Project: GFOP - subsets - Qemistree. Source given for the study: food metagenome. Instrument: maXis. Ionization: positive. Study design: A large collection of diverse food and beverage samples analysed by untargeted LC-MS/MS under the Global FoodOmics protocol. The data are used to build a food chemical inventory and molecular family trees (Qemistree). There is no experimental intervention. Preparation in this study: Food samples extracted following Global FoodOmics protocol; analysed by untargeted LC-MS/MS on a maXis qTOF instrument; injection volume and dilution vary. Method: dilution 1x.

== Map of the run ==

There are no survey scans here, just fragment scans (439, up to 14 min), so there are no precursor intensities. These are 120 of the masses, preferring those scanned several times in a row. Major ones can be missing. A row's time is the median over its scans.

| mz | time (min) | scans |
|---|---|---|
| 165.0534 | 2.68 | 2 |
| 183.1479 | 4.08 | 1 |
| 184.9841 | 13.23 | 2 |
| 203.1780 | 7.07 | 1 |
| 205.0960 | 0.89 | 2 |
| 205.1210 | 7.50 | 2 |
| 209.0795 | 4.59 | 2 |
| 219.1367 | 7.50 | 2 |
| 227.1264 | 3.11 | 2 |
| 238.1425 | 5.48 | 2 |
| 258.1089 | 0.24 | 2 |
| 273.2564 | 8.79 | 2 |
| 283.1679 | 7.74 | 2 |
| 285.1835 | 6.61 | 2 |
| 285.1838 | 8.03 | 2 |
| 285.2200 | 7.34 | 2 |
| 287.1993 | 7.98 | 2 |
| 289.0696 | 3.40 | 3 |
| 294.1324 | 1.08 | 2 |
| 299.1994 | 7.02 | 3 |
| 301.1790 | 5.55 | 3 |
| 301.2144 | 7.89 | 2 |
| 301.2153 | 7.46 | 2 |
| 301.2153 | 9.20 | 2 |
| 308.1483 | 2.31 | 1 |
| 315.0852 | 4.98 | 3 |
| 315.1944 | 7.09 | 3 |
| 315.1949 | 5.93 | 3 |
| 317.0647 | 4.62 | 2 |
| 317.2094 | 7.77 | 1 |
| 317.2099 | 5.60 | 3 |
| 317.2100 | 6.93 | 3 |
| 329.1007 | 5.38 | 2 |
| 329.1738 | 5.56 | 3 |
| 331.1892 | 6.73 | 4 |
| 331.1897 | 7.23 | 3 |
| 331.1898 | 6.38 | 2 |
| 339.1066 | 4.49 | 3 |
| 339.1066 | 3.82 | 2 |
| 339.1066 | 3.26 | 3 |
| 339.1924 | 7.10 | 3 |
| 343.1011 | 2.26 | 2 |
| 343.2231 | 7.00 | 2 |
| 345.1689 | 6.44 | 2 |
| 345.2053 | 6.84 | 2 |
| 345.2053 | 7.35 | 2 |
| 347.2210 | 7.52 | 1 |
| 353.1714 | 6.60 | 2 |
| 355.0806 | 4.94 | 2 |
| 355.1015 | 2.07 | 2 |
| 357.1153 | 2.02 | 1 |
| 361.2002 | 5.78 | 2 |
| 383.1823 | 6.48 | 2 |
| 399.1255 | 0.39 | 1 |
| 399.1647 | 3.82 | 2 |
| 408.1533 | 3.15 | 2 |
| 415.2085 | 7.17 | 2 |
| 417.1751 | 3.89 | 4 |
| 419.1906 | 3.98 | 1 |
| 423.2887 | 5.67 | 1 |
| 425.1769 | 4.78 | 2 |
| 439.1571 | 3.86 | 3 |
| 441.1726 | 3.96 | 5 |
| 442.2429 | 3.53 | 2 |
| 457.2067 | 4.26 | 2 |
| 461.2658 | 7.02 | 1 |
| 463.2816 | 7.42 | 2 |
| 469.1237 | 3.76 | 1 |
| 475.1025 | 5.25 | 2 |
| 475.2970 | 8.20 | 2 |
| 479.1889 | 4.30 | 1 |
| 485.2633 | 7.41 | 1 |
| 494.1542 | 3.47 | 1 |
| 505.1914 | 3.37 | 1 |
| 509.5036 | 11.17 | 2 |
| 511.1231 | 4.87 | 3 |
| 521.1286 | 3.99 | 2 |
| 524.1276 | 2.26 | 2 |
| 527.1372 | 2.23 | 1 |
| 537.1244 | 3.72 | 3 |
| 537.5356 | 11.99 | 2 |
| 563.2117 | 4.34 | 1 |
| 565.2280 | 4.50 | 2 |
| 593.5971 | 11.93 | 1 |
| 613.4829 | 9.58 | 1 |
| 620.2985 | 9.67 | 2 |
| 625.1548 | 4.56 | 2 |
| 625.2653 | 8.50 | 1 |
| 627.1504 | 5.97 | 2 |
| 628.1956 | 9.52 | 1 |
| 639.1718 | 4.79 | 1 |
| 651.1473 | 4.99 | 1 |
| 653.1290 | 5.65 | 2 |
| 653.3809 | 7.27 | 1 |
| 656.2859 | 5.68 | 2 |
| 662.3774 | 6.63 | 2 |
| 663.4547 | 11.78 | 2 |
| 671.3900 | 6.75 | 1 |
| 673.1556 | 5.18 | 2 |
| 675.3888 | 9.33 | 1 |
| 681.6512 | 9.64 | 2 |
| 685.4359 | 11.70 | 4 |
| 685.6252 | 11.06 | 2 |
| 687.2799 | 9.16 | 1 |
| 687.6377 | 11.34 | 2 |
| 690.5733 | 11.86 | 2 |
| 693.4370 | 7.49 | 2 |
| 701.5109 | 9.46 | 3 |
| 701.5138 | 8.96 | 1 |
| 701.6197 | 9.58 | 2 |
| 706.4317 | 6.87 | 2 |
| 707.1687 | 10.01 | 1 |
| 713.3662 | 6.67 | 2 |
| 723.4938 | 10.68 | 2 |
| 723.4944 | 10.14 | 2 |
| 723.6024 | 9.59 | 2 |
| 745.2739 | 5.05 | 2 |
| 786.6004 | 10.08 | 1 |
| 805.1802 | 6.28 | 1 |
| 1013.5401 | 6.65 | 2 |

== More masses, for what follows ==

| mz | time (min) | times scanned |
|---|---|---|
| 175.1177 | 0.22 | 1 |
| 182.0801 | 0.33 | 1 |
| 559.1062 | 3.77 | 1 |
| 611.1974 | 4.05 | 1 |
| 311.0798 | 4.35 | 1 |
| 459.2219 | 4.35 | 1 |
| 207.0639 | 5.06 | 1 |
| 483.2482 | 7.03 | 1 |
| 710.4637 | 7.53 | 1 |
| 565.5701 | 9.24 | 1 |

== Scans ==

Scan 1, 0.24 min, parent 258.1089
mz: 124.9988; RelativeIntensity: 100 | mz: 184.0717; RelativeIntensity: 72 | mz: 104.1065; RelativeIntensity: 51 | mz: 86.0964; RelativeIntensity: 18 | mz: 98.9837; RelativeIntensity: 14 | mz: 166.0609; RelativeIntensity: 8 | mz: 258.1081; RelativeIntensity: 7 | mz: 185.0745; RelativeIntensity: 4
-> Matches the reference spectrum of Glycero-3-phosphocholine. Formula C8H20NO6P, ion [M+H]+, structure C[N+](C)(C)CCOP(=O)([O-])OCC(O)CO. Belongs to Lipids and lipid-like molecules / Glycerophospholipids.
Peak assignments:
  m/z 86.0964 C5H12N+
  m/z 98.9837 H4O4P+
  m/z 104.1065 C5H14NO+ choline
  m/z 124.9988 C2H6O4P+
  m/z 166.0609 C5H13NO3P+ (piece *P(=O)([O-])OCC[N+](C)(C)C)
  m/z 184.0717 C5H15NO4P+ phosphocholine head group
  m/z 258.1081 C8H21NO6P+ (precursor)

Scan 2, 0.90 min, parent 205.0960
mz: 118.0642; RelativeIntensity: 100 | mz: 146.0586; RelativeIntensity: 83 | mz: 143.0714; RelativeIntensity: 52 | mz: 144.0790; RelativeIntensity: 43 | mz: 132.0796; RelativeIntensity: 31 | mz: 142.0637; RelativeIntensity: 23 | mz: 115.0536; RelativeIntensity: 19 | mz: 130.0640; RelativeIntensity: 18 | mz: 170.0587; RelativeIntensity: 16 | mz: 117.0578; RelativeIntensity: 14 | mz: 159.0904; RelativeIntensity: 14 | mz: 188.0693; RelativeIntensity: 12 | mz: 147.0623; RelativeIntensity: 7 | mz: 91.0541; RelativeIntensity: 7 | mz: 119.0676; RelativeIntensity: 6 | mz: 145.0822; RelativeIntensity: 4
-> Neutral formula C11H12N2O2 ([M+H]+); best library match Tryptophan, SMILES NC(Cc1c[nH]c2ccccc12)C(=O)O.
Peak assignments:
  m/z 91.0541 C7H7+
  m/z 115.0536 C9H7+ loss of C2H6N2O2
  m/z 118.0642 C8H8N+ (piece *c1c[nH]c2ccccc12)
  m/z 130.0640 C9H8N+ indolylmethyl (quinolinium)
  m/z 132.0796 C9H10N+ (piece *Cc1c[nH]c2ccccc12)
  m/z 142.0637 C10H8N+ loss of CH5NO2
  m/z 144.0790 C10H10N+ loss of CH3NO2
  m/z 146.0586 C9H8NO+ loss of C2H5NO
  m/z 159.0904 C10H11N2+ tryptophan immonium
  m/z 170.0587 C11H8NO+ loss of H2O + NH3
  m/z 188.0693 C11H10NO2+ loss of NH3

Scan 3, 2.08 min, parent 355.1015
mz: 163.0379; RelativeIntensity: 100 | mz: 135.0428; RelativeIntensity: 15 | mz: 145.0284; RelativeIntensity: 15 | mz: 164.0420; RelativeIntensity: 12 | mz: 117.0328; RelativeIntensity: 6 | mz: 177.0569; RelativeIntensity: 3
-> Neutral formula C16H18O9 ([M+H]+); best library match Chlorogenic Acid, SMILES O=C(C=Cc1ccc(O)c(O)c1)OC1CC(O)(C(=O)O)CC(O)C1O. The spectrum does not separate it from Cryptochlorogenic acid (O=C(C=Cc1ccc(O)c(O)c1)OC1C(O)CC(O)(C(=O)O)CC1O). Class: Organooxygen compounds.
Peak assignments:
  m/z 117.0328 C8H5O+
  m/z 135.0428 C8H7O2+
  m/z 145.0284 C9H5O2+
  m/z 163.0379 C9H7O3+

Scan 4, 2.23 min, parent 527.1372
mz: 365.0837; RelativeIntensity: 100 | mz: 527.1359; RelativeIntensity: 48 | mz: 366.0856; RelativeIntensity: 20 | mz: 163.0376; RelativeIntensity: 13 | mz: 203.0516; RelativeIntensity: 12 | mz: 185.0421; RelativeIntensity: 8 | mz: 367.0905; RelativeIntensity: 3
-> [M+Na]+ of C21H28O14; a weak lead is 6-Caffeoylsucrose, O=C(C=Cc1ccc(O)c(O)c1)OCC1OC(OC2(CO)OC(CO)C(O)C2O)C(O)C(O)C1O or something close to it. (p = 0.52).
Peak assignments:
  m/z 163.0376 C9H7O3+
  m/z 203.0516 C6H12NaO6+
  m/z 527.1359 C21H28NaO14+ (precursor)
Structure candidates for C21H28O14 [M+Na]+, most likely first:
  6-Caffeoylsucrose, O=C(C=Cc1ccc(O)c(O)c1)OCC1OC(OC2(CO)OC(CO)C(O)C2O)C(O)C(O)C1O, p=0.18
  O=C(C=Cc1ccc(O)c(O)c1)OC1C(CO)OC(OC2(CO)OC(CO)C(O)C2O)C(O)C1O, p=0.11
  not listed, p=0.71

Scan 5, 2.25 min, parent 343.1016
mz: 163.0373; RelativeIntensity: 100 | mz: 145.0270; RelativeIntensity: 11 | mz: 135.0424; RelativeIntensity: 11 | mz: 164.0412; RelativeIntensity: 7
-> [M+H]+ of C15H18O9; a weak lead is Caffeic acid hexoside, O=C(C=Cc1ccc(O)c(O)c1)OC1OC(CO)C(O)C(O)C1O or something close to it. (p = 0.60).
Peak assignments:
  m/z 135.0424 C8H7O2+
  m/z 145.0270 C9H5O2+
  m/z 163.0373 C9H7O3+

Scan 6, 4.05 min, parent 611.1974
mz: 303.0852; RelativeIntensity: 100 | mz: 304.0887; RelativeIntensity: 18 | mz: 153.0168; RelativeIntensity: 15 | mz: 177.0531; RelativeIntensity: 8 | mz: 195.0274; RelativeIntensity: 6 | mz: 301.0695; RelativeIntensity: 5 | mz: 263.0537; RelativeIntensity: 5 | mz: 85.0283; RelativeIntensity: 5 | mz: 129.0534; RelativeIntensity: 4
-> [M+H]+ of C28H34O15; a weak lead is Hesperidin, COc1ccc(C2CC(=O)c3c(O)cc(OC4OC(COC5OC(C)C(O)C(O)C5O)C(O)C(O)C4O)cc3O2)cc1O or something close to it. (p = 0.52). Class: Flavonoids.
Peak assignments:
  m/z 85.0283 C4H5O2+
  m/z 129.0534 C6H9O3+
  m/z 153.0168 C7H5O4+
  m/z 177.0531 C10H9O3+
  m/z 195.0274 C9H7O5+
  m/z 263.0537 C13H11O6+
  m/z 301.0695 C16H13O6+
  m/z 303.0852 C16H15O6+

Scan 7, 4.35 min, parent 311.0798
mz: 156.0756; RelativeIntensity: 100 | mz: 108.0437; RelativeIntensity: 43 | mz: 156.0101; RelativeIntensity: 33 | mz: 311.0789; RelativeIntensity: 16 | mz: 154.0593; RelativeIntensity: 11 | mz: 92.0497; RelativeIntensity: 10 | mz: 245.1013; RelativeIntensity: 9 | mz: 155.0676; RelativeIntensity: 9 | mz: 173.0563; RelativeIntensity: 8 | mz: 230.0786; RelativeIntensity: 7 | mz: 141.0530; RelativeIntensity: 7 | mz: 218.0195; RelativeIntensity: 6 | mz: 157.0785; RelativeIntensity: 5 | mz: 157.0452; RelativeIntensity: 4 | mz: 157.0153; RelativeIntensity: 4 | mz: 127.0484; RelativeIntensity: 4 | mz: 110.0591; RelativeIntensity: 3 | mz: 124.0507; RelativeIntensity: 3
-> [M+H]+ of C12H14N4O4S, probably Sulfadimethoxine, COc1cc(NS(=O)(=O)c2ccc(N)cc2)nc(OC)n1. (p = 0.79). Class: Benzene and substituted derivatives.
Peak assignments:
  m/z 92.0497 C6H6N+ (piece *c1ccc(N)cc1)
  m/z 108.0437 C6H6NO+
  m/z 141.0530 C7H9O3+
  m/z 154.0593 C6H8N3O2+ (piece *Nc1cc(OC)nc(OC)n1)
  m/z 156.0101 C6H6NO2S+ (piece *S(=O)(=O)c1ccc(N)cc1)
  m/z 156.0756 C6H10N3O2+ (piece *Nc1cc(OC)nc(OC)n1)
  m/z 245.1013 C12H13N4O2+ loss of H2O2S
  m/z 311.0789 C12H15N4O4S+ (precursor)
Structure candidates for C12H14N4O4S [M+H]+, most likely first:
  Sulfadimethoxine, COc1cc(NS(=O)(=O)c2ccc(N)cc2)nc(OC)n1, p=0.79
  sulphamoprine, COc1cc(OC)nc(NS(=O)(=O)c2ccc(N)cc2)n1, p=0.09
  Sulfadoxine, COc1ncnc(NS(=O)(=O)c2ccc(N)cc2)c1OC, p=0.05
  not listed, p=0.07

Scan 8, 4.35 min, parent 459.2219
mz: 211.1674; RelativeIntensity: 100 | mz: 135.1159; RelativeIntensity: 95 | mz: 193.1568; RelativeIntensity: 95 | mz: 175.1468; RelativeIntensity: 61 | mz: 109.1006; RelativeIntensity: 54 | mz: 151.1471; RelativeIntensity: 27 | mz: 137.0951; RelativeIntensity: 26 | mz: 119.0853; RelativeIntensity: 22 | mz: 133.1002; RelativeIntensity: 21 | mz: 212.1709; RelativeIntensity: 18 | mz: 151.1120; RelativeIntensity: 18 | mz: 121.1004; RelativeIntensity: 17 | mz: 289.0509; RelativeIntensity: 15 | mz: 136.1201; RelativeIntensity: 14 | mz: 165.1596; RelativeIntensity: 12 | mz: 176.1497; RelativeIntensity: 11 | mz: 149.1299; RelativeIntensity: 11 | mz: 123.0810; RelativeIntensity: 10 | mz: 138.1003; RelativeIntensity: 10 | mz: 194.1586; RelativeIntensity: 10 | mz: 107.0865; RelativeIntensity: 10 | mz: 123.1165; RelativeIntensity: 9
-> [M+H]+ of C22H34O10; a weak lead is CC1=CC(=O)CC(C)(C)C1CCC(C)OC1OC(COC(=O)CC(=O)O)C(O)C(O)C1O or something close to it. (p = 0.67). Class: Fatty Acyls.
Peak assignments:
  m/z 109.1006 C8H13+
  m/z 119.0853 C9H11+
  m/z 121.1004 C9H13+
  m/z 123.0810 C8H11O+
  m/z 123.1165 C9H15+
  m/z 133.1002 C10H13+
  m/z 135.1159 C10H15+
  m/z 137.0951 C9H13O+
  m/z 151.1120 C10H15O+
  m/z 151.1471 C11H19+
  m/z 175.1468 C13H19+
  m/z 193.1568 C13H21O+
  m/z 211.1674 C13H23O2+
  m/z 289.0509 C11H13O9+

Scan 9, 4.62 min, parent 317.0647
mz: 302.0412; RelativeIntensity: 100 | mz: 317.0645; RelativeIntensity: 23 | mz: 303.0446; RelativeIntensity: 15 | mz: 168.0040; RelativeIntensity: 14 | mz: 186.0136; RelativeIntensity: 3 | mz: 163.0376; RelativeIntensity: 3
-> Level 2: 6-Methoxyluteolin | C16H12O7 | [M+H]+ | COc1c(O)cc2oc(-c3ccc(O)c(O)c3)cc(=O)c2c1O The isomer 3-O-methylquercetin (COc1c(-c2ccc(O)c(O)c2)oc2cc(O)cc(O)c2c1=O) fits about as well.

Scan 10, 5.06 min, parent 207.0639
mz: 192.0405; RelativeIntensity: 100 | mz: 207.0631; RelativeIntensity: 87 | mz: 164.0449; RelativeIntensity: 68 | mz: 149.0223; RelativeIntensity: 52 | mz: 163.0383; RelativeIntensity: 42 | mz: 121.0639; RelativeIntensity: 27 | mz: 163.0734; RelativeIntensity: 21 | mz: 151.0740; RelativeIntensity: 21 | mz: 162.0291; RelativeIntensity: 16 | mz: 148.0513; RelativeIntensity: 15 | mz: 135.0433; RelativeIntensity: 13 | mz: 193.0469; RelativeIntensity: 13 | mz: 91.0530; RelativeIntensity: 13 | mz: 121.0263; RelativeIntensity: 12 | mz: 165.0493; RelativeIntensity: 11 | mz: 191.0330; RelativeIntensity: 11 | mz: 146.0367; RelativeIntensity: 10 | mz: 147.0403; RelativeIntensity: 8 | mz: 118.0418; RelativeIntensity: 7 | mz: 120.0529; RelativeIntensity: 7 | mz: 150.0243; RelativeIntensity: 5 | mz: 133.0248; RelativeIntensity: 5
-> [M+H]+ of Citropten (C11H10O4); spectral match. COc1cc(OC)c2ccc(=O)oc2c1.
Peak assignments:
  m/z 121.0263 C7H5O2+ loss of C4H6O2
  m/z 121.0639 C8H9O+ loss of C3H2O3
  m/z 135.0433 C8H7O2+ loss of C3H4O2
  m/z 149.0223 C8H5O3+ loss of C3H6O
  m/z 151.0740 C9H11O2+ loss of C2O2
  m/z 163.0383 C9H7O3+ loss of C2H4O
  m/z 163.0734 C10H11O2+ loss of CO2
  m/z 191.0330 C10H7O4+ loss of CH4
  m/z 193.0469 C10H9O4+ loss of CH2
  m/z 207.0631 C11H11O4+ (precursor)

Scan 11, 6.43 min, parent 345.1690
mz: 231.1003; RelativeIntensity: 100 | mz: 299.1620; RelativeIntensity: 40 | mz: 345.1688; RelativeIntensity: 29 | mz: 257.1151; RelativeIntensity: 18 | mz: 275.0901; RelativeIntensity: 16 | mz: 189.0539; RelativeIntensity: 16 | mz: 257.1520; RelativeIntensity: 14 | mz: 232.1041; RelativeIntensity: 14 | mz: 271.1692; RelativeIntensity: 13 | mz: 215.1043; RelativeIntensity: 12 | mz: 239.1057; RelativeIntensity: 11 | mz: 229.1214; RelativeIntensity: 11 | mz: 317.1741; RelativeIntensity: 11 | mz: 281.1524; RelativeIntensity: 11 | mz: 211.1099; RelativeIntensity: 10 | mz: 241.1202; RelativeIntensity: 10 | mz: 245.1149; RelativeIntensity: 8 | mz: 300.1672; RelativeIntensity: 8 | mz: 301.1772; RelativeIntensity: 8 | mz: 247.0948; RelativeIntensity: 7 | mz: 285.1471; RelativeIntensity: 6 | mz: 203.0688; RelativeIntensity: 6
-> Galdosol, C20H24O5, [M+H]+, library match (level 2). SMILES CC(C)c1cc2c(c(O)c1O)C13CCCC(C)(C)C1C(OC3=O)C2=O. Class: Lipids and lipid-like molecules > Prenol lipids.
Peak assignments:
  m/z 189.0539 C11H9O3+
  m/z 203.0688 C12H11O3+
  m/z 211.1099 C15H15O+
  m/z 215.1043 C14H15O2+
  m/z 229.1214 C15H17O2+
  m/z 231.1003 C14H15O3+
  m/z 239.1057 C16H15O2+
  m/z 241.1202 C16H17O2+
  m/z 245.1149 C15H17O3+
  m/z 247.0948 C14H15O4+ loss of C6H10O
  m/z 257.1151 C16H17O3+ loss of C4H8O2
  m/z 257.1520 C17H21O2+ loss of C3H4O3
  m/z 271.1692 C18H23O2+ loss of C2H2O3
  m/z 275.0901 C15H15O5+ loss of C5H10
  m/z 281.1524 C19H21O2+ loss of CH2O2 + H2O
  m/z 285.1471 C18H21O3+ loss of C2H4O2
  m/z 299.1620 C19H23O3+ loss of CH2O2
  m/z 301.1772 C19H25O3+ loss of CO2
  m/z 317.1741 C19H25O4+ loss of CO
  m/z 345.1688 C20H25O5+ (precursor)

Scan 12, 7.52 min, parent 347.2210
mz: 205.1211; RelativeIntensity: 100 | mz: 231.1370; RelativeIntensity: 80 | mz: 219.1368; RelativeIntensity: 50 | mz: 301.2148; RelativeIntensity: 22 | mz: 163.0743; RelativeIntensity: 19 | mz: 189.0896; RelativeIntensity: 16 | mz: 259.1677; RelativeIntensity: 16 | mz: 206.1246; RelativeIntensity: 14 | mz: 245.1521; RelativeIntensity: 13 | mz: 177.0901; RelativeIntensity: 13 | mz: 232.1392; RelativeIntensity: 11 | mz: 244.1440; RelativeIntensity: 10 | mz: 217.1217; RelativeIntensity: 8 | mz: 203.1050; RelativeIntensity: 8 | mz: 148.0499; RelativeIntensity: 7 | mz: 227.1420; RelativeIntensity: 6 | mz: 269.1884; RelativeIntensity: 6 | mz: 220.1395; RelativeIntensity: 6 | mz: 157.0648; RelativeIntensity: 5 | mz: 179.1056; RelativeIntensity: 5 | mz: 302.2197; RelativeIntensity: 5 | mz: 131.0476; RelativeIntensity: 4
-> [M+H]+ of C21H30O4; a weak lead is COc1c(C(C)C)cc2c(c1O)C1(C(=O)O)CCCC(C)(C)C1CC2 or something close to it. (p = 0.70).
Peak assignments:
  m/z 131.0476 C9H7O+
  m/z 157.0648 C11H9O+
  m/z 163.0743 C10H11O2+
  m/z 177.0901 C11H13O2+
  m/z 179.1056 C11H15O2+
  m/z 189.0896 C12H13O2+
  m/z 203.1050 C13H15O2+
  m/z 205.1211 C13H17O2+
  m/z 217.1217 C14H17O2+
  m/z 219.1368 C14H19O2+
  m/z 227.1420 C16H19O+
  m/z 231.1370 C15H19O2+
  m/z 245.1521 C16H21O2+
  m/z 259.1677 C17H23O2+ loss of C4H8O2
  m/z 269.1884 C19H25O+ loss of C2H6O3
  m/z 301.2148 C20H29O2+ loss of CH2O2
Structure candidates for C21H30O4 [M+H]+, most likely first:
  COc1c(C(C)C)cc2c(c1O)C1(C(=O)O)CCCC(C)(C)C1CC2, p=0.21
  COc1c(O)c(C(C)C)cc2c1C1(C(=O)O)CCCC(C)(C)C1CC2, p=0.15
  COC(=O)C12CCCC(C)(C)C1CCc1cc(C(C)C)c(O)c(O)c12, p=0.13
  12-Hydroxy-11-methoxy-8,11,13-abietatrien-20-oic acid, CCCc1cc2c(c(OC)c1O)C1(C(=O)O)CCCC(C)(C)C1CC2, p=0.09
  CC(C)c1cc2c(c(O)c1O)C1(C(=O)O)CCCC(C)(C)C1(C)CC2, p=0.04
  not listed, p=0.38

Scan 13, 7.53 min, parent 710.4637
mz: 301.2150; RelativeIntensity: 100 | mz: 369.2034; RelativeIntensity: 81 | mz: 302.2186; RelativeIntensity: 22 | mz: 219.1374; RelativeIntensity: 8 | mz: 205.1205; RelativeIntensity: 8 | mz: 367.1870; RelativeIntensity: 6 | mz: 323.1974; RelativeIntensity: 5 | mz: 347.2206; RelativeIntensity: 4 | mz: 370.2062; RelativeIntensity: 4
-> [2M+NH4]+ of C21H30O4; a weak lead is COc1c(C(C)C)cc2c(c1O)C1(C(=O)O)CCCC(C)(C)C1CC2 or something close to it. Another ion of the same compound would help confirm this. (p = 0.58).
Peak assignments:
  m/z 205.1205 C13H17O2+
  m/z 219.1374 C14H19O2+
  m/z 301.2150 C20H29O2+
  m/z 323.1974 C22H27O2+
  m/z 347.2206 C21H31O4+
  m/z 367.1870 C23H27O4+
  m/z 369.2034 C23H29O4+

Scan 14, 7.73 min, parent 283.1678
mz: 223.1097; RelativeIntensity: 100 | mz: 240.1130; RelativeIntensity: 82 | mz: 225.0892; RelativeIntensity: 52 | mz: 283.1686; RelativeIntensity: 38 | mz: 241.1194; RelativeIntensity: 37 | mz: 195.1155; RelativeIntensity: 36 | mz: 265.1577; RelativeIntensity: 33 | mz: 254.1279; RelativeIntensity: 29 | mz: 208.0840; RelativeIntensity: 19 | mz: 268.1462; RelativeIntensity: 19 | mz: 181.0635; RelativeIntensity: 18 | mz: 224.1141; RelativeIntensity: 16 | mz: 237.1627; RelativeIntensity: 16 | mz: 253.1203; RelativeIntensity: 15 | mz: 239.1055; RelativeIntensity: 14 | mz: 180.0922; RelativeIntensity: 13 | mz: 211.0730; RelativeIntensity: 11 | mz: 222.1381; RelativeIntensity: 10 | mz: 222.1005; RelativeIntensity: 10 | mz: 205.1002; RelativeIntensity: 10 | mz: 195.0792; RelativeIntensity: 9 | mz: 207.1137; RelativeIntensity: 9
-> C19H22O2, seen as [M+H]+. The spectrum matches Miltirone, c12c(ccc3c1CCCC3(C)C)C=C(C(C)C)C(=O)C2=O (MSI level 2). Compound class: Prenol lipids.
Peak assignments:
  m/z 181.0635 C13H9O+
  m/z 195.0792 C14H11O+ loss of C5H12O
  m/z 195.1155 C15H15+ loss of C4H8O2
  m/z 205.1002 C16H13+
  m/z 207.1137 C16H15+ loss of C3H8O2
  m/z 211.0730 C14H11O2+ loss of C5H12
  m/z 223.1097 C16H15O+ loss of C3H8O
  m/z 225.0892 C15H13O2+ loss of C4H10
  m/z 237.1627 C18H21+ loss of CH2O2
  m/z 239.1055 C16H15O2+ loss of C3H8
  m/z 253.1203 C17H17O2+ loss of C2H6
  m/z 265.1577 C19H21O+ loss of H2O
  m/z 283.1686 C19H23O2+ (precursor)

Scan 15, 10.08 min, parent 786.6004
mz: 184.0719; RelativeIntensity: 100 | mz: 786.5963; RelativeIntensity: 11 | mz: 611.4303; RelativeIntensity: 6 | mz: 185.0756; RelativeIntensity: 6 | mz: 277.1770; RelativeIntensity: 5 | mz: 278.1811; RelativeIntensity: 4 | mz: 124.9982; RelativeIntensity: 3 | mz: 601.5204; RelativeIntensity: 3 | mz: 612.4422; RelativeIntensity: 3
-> Lipid: PC 36:2 (C44H84NO8P, [M+H]+).
Peak assignments:
  m/z 184.0719 C5H15NO4P+
  m/z 277.1770 C17H25O3+

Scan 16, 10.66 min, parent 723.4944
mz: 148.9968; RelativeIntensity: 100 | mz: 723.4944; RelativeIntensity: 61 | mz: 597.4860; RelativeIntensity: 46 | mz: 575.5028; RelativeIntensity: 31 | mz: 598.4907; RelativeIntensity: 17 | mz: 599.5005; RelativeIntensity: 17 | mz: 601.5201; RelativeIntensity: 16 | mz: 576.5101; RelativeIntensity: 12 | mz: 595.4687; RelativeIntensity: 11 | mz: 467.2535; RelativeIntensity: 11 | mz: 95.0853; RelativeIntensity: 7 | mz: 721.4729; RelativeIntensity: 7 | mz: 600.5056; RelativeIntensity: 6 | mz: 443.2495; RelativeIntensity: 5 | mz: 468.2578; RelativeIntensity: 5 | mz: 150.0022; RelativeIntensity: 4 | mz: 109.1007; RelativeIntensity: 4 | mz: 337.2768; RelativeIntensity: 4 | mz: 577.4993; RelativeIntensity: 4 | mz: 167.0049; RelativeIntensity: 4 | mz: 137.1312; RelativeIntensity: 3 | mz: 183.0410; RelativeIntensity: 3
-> [M+Na]+ of C39H73O8P; a weak lead is CCCCCC=CCC=CCCCCCCCC(=O)OCC(COP(=O)(O)OCC)OC(=O)CCCCCCCCCCCCCCC or something close to it. (p = 0.53). Class: Glycerophospholipids.
Peak assignments:
  m/z 95.0853 C7H11+
  m/z 109.1007 C8H13+
  m/z 148.9968 C2H7NaO4P+
  m/z 467.2535 C23H41NaO6P+
  m/z 575.5028 C37H67O4+
  m/z 599.5005 C37H68NaO4+
  m/z 723.4944 C39H73NaO8P+ (precursor)

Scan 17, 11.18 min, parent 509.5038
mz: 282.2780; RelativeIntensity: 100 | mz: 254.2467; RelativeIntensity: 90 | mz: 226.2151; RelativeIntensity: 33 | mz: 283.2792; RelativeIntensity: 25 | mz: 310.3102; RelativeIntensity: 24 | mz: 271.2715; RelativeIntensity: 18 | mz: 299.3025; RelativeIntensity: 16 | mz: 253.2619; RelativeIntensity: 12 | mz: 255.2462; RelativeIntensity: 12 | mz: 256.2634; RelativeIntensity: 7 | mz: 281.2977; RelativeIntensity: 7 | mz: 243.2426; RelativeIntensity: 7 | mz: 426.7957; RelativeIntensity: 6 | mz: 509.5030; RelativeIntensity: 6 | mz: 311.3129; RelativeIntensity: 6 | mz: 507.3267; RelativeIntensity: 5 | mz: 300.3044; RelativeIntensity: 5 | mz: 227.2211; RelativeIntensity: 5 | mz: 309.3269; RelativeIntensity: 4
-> [M+H]+ of C32H64N2O2; a weak lead is N-[2-(tetradecanoylamino)ethyl]hexadecanamide, CCCCCCCCCCCCCCCC(=O)NCCNC(=O)CCCCCCCCCCCCC or something close to it. (p = 0.50).
Peak assignments:
  m/z 226.2151 C14H28NO+
  m/z 243.2426 C14H31N2O+
  m/z 253.2619 C16H33N2+
  m/z 254.2467 C16H32NO+
  m/z 256.2634 C16H34NO+
  m/z 271.2715 C16H35N2O+
  m/z 282.2780 C18H36NO+
  m/z 299.3025 C18H39N2O+
  m/z 310.3102 C20H40NO+
  m/z 509.5030 C32H65N2O2+ (precursor)

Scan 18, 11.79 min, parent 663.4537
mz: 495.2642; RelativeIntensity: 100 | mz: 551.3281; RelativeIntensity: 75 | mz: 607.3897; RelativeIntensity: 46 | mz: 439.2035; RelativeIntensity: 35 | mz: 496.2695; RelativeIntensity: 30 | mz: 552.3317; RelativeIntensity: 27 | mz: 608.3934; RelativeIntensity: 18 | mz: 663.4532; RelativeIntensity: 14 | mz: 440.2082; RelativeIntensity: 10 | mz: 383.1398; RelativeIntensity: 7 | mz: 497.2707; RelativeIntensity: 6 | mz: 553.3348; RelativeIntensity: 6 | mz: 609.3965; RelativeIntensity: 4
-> Level 2: Tris(2,4-di-tert-butylphenyl)phosphate | C42H63O4P | [M+H]+ | CC(C)(C)c1ccc(OP(=O)(Oc2ccc(C(C)(C)C)cc2C(C)(C)C)Oc2ccc(C(C)(C)C)cc2C(C)(C)C)c(C(C)(C)C)c1. (Organic phosphoric acids and derivatives).
Peak assignments:
  m/z 383.1398 C22H24O4P+
  m/z 439.2035 C26H32O4P+
  m/z 495.2642 C30H40O4P+
  m/z 551.3281 C34H48O4P+
  m/z 607.3897 C38H56O4P+ loss of C4H8
  m/z 663.4532 C42H64O4P+ (precursor)

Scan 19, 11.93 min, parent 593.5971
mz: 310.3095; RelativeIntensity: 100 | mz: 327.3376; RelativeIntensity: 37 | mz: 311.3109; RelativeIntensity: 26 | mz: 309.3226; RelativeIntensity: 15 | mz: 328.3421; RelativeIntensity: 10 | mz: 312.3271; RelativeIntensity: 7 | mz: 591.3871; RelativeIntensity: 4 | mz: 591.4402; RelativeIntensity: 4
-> [M+H]+ of C38H76N2O2; probably CCCCCCCCCCCCCCCCCC(=O)NCCNC(=O)CCCCCCCCCCCCCCCCC or a near isomer. (p = 0.75). Class: Fatty Acyls.
Peak assignments:
  m/z 309.3226 C20H41N2+
  m/z 310.3095 C20H40NO+
  m/z 327.3376 C20H43N2O+

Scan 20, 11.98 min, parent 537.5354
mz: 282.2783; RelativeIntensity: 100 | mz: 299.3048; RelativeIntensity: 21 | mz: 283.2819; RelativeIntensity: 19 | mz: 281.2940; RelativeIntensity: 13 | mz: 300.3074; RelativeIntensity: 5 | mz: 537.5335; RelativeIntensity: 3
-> [M+H]+ of C34H68N2O2; a weak lead is N-[2-(hexadecanoylamino)ethyl]hexadecanamide, CCCCCCCCCCCCCCCC(=O)NCCNC(=O)CCCCCCCCCCCCCCC or something close to it. (p = 0.68). Class: Fatty Acyls.
Peak assignments:
  m/z 281.2940 C18H37N2+
  m/z 282.2783 C18H36NO+
  m/z 299.3048 C18H39N2O+
  m/z 537.5335 C34H69N2O2+ (precursor)

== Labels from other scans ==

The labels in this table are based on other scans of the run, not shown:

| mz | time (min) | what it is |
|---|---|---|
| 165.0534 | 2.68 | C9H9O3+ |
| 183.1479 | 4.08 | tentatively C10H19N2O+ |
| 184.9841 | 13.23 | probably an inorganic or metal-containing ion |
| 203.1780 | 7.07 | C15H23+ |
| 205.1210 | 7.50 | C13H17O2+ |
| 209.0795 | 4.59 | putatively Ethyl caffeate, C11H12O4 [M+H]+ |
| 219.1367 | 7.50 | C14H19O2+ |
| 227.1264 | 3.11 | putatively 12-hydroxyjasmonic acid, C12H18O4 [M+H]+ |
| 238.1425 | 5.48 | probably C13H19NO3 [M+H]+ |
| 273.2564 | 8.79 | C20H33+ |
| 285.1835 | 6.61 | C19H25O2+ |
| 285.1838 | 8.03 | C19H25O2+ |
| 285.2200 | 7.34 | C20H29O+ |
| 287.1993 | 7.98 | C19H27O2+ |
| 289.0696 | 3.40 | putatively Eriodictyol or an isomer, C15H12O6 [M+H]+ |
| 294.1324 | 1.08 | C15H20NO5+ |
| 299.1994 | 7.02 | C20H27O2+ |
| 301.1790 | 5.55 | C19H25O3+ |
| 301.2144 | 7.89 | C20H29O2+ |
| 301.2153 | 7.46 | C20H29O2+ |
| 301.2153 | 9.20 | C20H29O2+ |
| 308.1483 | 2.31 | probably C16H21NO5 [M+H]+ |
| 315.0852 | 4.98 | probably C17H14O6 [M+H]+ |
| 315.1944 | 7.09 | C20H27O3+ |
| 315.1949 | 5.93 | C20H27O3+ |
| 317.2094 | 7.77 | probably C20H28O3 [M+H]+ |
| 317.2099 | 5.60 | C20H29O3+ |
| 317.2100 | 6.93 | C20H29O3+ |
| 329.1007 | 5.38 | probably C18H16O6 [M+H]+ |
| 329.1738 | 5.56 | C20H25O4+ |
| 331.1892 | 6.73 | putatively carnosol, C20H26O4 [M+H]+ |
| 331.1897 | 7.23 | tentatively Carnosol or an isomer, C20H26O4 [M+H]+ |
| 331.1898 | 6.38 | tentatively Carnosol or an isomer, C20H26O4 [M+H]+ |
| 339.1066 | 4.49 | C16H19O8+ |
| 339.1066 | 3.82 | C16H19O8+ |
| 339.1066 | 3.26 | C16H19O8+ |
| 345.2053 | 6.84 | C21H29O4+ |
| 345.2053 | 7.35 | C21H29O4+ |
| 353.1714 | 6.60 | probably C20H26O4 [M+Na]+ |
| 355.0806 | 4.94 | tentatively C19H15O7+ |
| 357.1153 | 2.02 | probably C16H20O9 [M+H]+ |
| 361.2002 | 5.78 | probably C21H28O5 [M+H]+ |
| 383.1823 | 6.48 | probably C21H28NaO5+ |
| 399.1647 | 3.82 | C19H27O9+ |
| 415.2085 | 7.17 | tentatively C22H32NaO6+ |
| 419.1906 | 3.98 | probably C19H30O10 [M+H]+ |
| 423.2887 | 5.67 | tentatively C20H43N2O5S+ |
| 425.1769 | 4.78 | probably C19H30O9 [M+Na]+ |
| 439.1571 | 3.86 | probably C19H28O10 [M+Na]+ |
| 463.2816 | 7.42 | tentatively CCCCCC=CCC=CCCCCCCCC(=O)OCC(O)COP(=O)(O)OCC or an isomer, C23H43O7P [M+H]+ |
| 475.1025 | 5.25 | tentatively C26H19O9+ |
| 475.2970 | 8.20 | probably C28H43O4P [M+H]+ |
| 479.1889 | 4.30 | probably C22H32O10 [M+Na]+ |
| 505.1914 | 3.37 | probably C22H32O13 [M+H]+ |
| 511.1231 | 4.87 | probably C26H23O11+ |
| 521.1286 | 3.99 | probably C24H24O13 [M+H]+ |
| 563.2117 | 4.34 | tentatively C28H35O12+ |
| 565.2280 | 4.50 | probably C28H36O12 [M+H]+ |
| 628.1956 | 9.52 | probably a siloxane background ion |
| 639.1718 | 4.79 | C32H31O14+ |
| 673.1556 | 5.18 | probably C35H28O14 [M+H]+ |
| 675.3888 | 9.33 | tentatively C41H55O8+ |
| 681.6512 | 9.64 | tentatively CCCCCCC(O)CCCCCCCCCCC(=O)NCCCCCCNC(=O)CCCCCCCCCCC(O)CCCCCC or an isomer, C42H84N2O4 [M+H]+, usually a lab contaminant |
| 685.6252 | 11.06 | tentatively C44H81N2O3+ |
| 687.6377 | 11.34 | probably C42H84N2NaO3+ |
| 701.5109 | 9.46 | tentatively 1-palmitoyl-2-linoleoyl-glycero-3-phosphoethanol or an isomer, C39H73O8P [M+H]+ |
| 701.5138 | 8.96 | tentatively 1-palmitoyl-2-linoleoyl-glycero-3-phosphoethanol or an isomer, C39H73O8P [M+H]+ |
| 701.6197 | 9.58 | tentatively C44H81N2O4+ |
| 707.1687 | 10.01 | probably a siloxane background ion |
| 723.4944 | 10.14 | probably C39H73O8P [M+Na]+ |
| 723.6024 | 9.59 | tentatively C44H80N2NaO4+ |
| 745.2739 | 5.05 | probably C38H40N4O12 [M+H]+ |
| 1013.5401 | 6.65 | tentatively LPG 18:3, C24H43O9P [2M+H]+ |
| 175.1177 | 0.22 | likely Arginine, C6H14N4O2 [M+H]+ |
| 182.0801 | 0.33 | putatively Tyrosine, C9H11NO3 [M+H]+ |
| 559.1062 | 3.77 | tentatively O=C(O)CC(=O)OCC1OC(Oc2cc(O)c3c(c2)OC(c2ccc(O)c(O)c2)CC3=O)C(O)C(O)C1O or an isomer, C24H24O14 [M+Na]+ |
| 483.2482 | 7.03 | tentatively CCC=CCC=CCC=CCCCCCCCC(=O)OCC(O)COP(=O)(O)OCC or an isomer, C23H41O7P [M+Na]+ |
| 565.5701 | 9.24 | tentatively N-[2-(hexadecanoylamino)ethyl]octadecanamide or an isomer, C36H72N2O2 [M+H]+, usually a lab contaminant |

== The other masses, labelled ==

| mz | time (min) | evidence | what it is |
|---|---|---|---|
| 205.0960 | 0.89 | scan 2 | putatively Tryptophan, C11H12N2O2 [M+H]+ |
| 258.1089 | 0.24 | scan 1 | putatively Glycero-3-phosphocholine, C8H20NO6P [M+H]+ |
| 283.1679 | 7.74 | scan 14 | putatively Miltirone, C19H22O2 [M+H]+ |
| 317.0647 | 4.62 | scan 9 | putatively 6-Methoxyluteolin or an isomer, C16H12O7 [M+H]+ |
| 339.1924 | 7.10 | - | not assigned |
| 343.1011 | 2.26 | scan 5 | tentatively Caffeic acid hexoside or an isomer, C15H18O9 [M+H]+ |
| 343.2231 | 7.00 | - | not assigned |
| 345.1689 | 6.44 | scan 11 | putatively Galdosol, C20H24O5 [M+H]+ |
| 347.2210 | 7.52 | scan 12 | tentatively COc1c(C(C)C)cc2c(c1O)C1(C(=O)O)CCCC(C)(C)C1CC2 or an isomer, C21H30O4 [M+H]+ |
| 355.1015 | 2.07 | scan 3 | putatively Chlorogenic Acid or an isomer, C16H18O9 [M+H]+ |
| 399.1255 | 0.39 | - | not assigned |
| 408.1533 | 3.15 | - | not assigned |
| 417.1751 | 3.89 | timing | probably [M+H]+ of the molecule that gives 439.1571 (C19H28O10) |
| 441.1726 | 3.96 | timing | probably [M+Na]+ of the molecule that gives 419.1906 (C19H30O10) |
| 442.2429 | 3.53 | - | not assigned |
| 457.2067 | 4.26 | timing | probably [M+H]+ of the molecule that gives 479.1889 (C22H32O10) |
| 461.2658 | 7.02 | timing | probably [M+H]+ of the molecule that gives 483.2482 (tentatively CCC=CCC=CCC=CCCCCCCCC(=O)OCC(O)COP(=O)(O)OCC or an isomer) |
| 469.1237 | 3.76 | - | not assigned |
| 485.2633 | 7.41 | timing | probably [M+Na]+ of the molecule that gives 463.2816 (tentatively CCCCCC=CCC=CCCCCCCCC(=O)OCC(O)COP(=O)(O)OCC or an isomer) |
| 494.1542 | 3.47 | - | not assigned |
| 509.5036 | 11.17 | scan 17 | tentatively N-[2-(tetradecanoylamino)ethyl]hexadecanamide or an isomer, C32H64N2O2 [M+H]+, usually a lab contaminant |
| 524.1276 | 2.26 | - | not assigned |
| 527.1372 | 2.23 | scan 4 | tentatively 6-Caffeoylsucrose or an isomer, C21H28O14 [M+Na]+ |
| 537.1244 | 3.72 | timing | probably [M+H]+ of the molecule that gives 559.1062 (C24H24O14) |
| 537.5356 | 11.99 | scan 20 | tentatively N-[2-(hexadecanoylamino)ethyl]hexadecanamide or an isomer, C34H68N2O2 [M+H]+, usually a lab contaminant |
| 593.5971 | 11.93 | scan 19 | likely CCCCCCCCCCCCCCCCCC(=O)NCCNC(=O)CCCCCCCCCCCCCCCCC or an isomer, C38H76N2O2 [M+H]+, usually a lab contaminant |
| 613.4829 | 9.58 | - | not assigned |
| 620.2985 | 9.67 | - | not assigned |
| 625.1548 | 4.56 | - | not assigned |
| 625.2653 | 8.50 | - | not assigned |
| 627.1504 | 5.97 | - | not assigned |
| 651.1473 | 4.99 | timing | probably [2M+Na]+ of the molecule that gives 315.0852 (C17H14O6) |
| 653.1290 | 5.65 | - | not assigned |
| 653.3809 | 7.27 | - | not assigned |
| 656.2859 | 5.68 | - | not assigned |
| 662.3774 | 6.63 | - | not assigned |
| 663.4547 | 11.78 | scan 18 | putatively Tris(2,4-di-tert-butylphenyl)phosphate, C42H63O4P [M+H]+, usually a lab contaminant |
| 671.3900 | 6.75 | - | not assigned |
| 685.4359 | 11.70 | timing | probably [M+Na]+ of the molecule that gives 663.4547 (putatively Tris(2,4-di-tert-butylphenyl)phosphate), usually a lab contaminant |
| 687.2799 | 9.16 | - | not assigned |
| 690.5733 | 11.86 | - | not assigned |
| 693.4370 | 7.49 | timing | probably [2M+H]+ of the molecule that gives 347.2210 (C21H30O4) |
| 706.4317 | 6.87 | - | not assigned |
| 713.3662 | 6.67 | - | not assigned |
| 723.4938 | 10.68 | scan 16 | tentatively CCCCCC=CCC=CCCCCCCCC(=O)OCC(COP(=O)(O)OCC)OC(=O)CCCCCCCCCCCCCCC or an isomer, C39H73O8P [M+Na]+ |
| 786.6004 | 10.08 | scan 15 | PC 36:2, C44H84NO8P [M+H]+ |
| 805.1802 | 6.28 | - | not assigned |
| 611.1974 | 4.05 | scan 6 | tentatively Hesperidin or an isomer, C28H34O15 [M+H]+ |
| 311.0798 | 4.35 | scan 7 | likely Sulfadimethoxine, C12H14N4O4S [M+H]+, often an added standard |
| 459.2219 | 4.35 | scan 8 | tentatively CC1=CC(=O)CC(C)(C)C1CCC(C)OC1OC(COC(=O)CC(=O)O)C(O)C(O)C1O or an isomer, C22H34O10 [M+H]+ |
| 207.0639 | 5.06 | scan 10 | putatively Citropten, C11H10O4 [M+H]+ |
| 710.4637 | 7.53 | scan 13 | tentatively COc1c(C(C)C)cc2c(c1O)C1(C(=O)O)CCCC(C)(C)C1CC2 or an isomer, C21H30O4 [2M+NH4]+ |

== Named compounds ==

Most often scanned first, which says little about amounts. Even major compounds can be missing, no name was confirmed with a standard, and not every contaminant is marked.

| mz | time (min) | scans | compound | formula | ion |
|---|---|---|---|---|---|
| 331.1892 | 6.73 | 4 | putatively carnosol | C20H26O4 | [M+H]+ |
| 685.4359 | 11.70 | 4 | putatively Tris(2,4-di-tert-butylphenyl)phosphate, usually a lab contaminant | C42H63O4P | probably [M+Na]+ |
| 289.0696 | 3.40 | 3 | putatively Eriodictyol or an isomer | C15H12O6 | [M+H]+ |
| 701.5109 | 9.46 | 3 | tentatively 1-palmitoyl-2-linoleoyl-glycero-3-phosphoethanol or an isomer | C39H73O8P | [M+H]+ |
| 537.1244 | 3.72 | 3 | tentatively O=C(O)CC(=O)OCC1OC(Oc2cc(O)c3c(c2)OC(c2ccc(O)c(O)c2)CC3=O)C(O)C(O)C1O or an isomer | C24H24O14 | probably [M+H]+ |
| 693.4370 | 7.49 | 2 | tentatively COc1c(C(C)C)cc2c(c1O)C1(C(=O)O)CCCC(C)(C)C1CC2 or an isomer | C21H30O4 | probably [2M+H]+ |
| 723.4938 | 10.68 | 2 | tentatively CCCCCC=CCC=CCCCCCCCC(=O)OCC(COP(=O)(O)OCC)OC(=O)CCCCCCCCCCCCCCC or an isomer | C39H73O8P | [M+Na]+ |
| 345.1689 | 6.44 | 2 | putatively Galdosol | C20H24O5 | [M+H]+ |
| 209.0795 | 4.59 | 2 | putatively Ethyl caffeate | C11H12O4 | [M+H]+ |
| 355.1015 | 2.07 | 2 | putatively Chlorogenic Acid or an isomer | C16H18O9 | [M+H]+ |
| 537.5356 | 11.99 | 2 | tentatively N-[2-(hexadecanoylamino)ethyl]hexadecanamide or an isomer, usually a lab contaminant | C34H68N2O2 | [M+H]+ |
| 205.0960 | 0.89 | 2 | putatively Tryptophan | C11H12N2O2 | [M+H]+ |
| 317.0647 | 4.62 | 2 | putatively 6-Methoxyluteolin or an isomer | C16H12O7 | [M+H]+ |
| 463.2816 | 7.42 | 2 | tentatively CCCCCC=CCC=CCCCCCCCC(=O)OCC(O)COP(=O)(O)OCC or an isomer | C23H43O7P | [M+H]+ |
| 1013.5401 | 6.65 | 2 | tentatively LPG 18:3 | C24H43O9P | [2M+H]+ |
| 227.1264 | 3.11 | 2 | putatively 12-hydroxyjasmonic acid | C12H18O4 | [M+H]+ |
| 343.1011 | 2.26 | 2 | tentatively Caffeic acid hexoside or an isomer | C15H18O9 | [M+H]+ |
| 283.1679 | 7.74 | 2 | putatively Miltirone | C19H22O2 | [M+H]+ |
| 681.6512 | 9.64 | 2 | tentatively CCCCCCC(O)CCCCCCCCCCC(=O)NCCCCCCNC(=O)CCCCCCCCCCC(O)CCCCCC or an isomer, usually a lab contaminant | C42H84N2O4 | [M+H]+ |
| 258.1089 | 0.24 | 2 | putatively Glycero-3-phosphocholine | C8H20NO6P | [M+H]+ |
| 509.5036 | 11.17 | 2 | tentatively N-[2-(tetradecanoylamino)ethyl]hexadecanamide or an isomer, usually a lab contaminant | C32H64N2O2 | [M+H]+ |
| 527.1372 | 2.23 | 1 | tentatively 6-Caffeoylsucrose or an isomer | C21H28O14 | [M+Na]+ |
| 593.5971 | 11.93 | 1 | likely CCCCCCCCCCCCCCCCCC(=O)NCCNC(=O)CCCCCCCCCCCCCCCCC or an isomer, usually a lab contaminant | C38H76N2O2 | [M+H]+ |
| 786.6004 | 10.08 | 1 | PC 36:2 | C44H84NO8P | [M+H]+ |
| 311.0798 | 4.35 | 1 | likely Sulfadimethoxine, often an added standard | C12H14N4O4S | [M+H]+ |
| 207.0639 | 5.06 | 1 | putatively Citropten | C11H10O4 | [M+H]+ |
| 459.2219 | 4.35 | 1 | tentatively CC1=CC(=O)CC(C)(C)C1CCC(C)OC1OC(COC(=O)CC(=O)O)C(O)C(O)C1O or an isomer | C22H34O10 | [M+H]+ |
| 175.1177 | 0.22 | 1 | likely Arginine | C6H14N4O2 | [M+H]+ |
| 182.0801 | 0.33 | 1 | putatively Tyrosine | C9H11NO3 | [M+H]+ |
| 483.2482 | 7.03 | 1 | tentatively CCC=CCC=CCC=CCCCCCCCC(=O)OCC(O)COP(=O)(O)OCC or an isomer | C23H41O7P | [M+Na]+ |
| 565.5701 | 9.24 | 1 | tentatively N-[2-(hexadecanoylamino)ethyl]octadecanamide or an isomer, usually a lab contaminant | C36H72N2O2 | [M+H]+ |
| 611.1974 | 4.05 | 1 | tentatively Hesperidin or an isomer | C28H34O15 | [M+H]+ |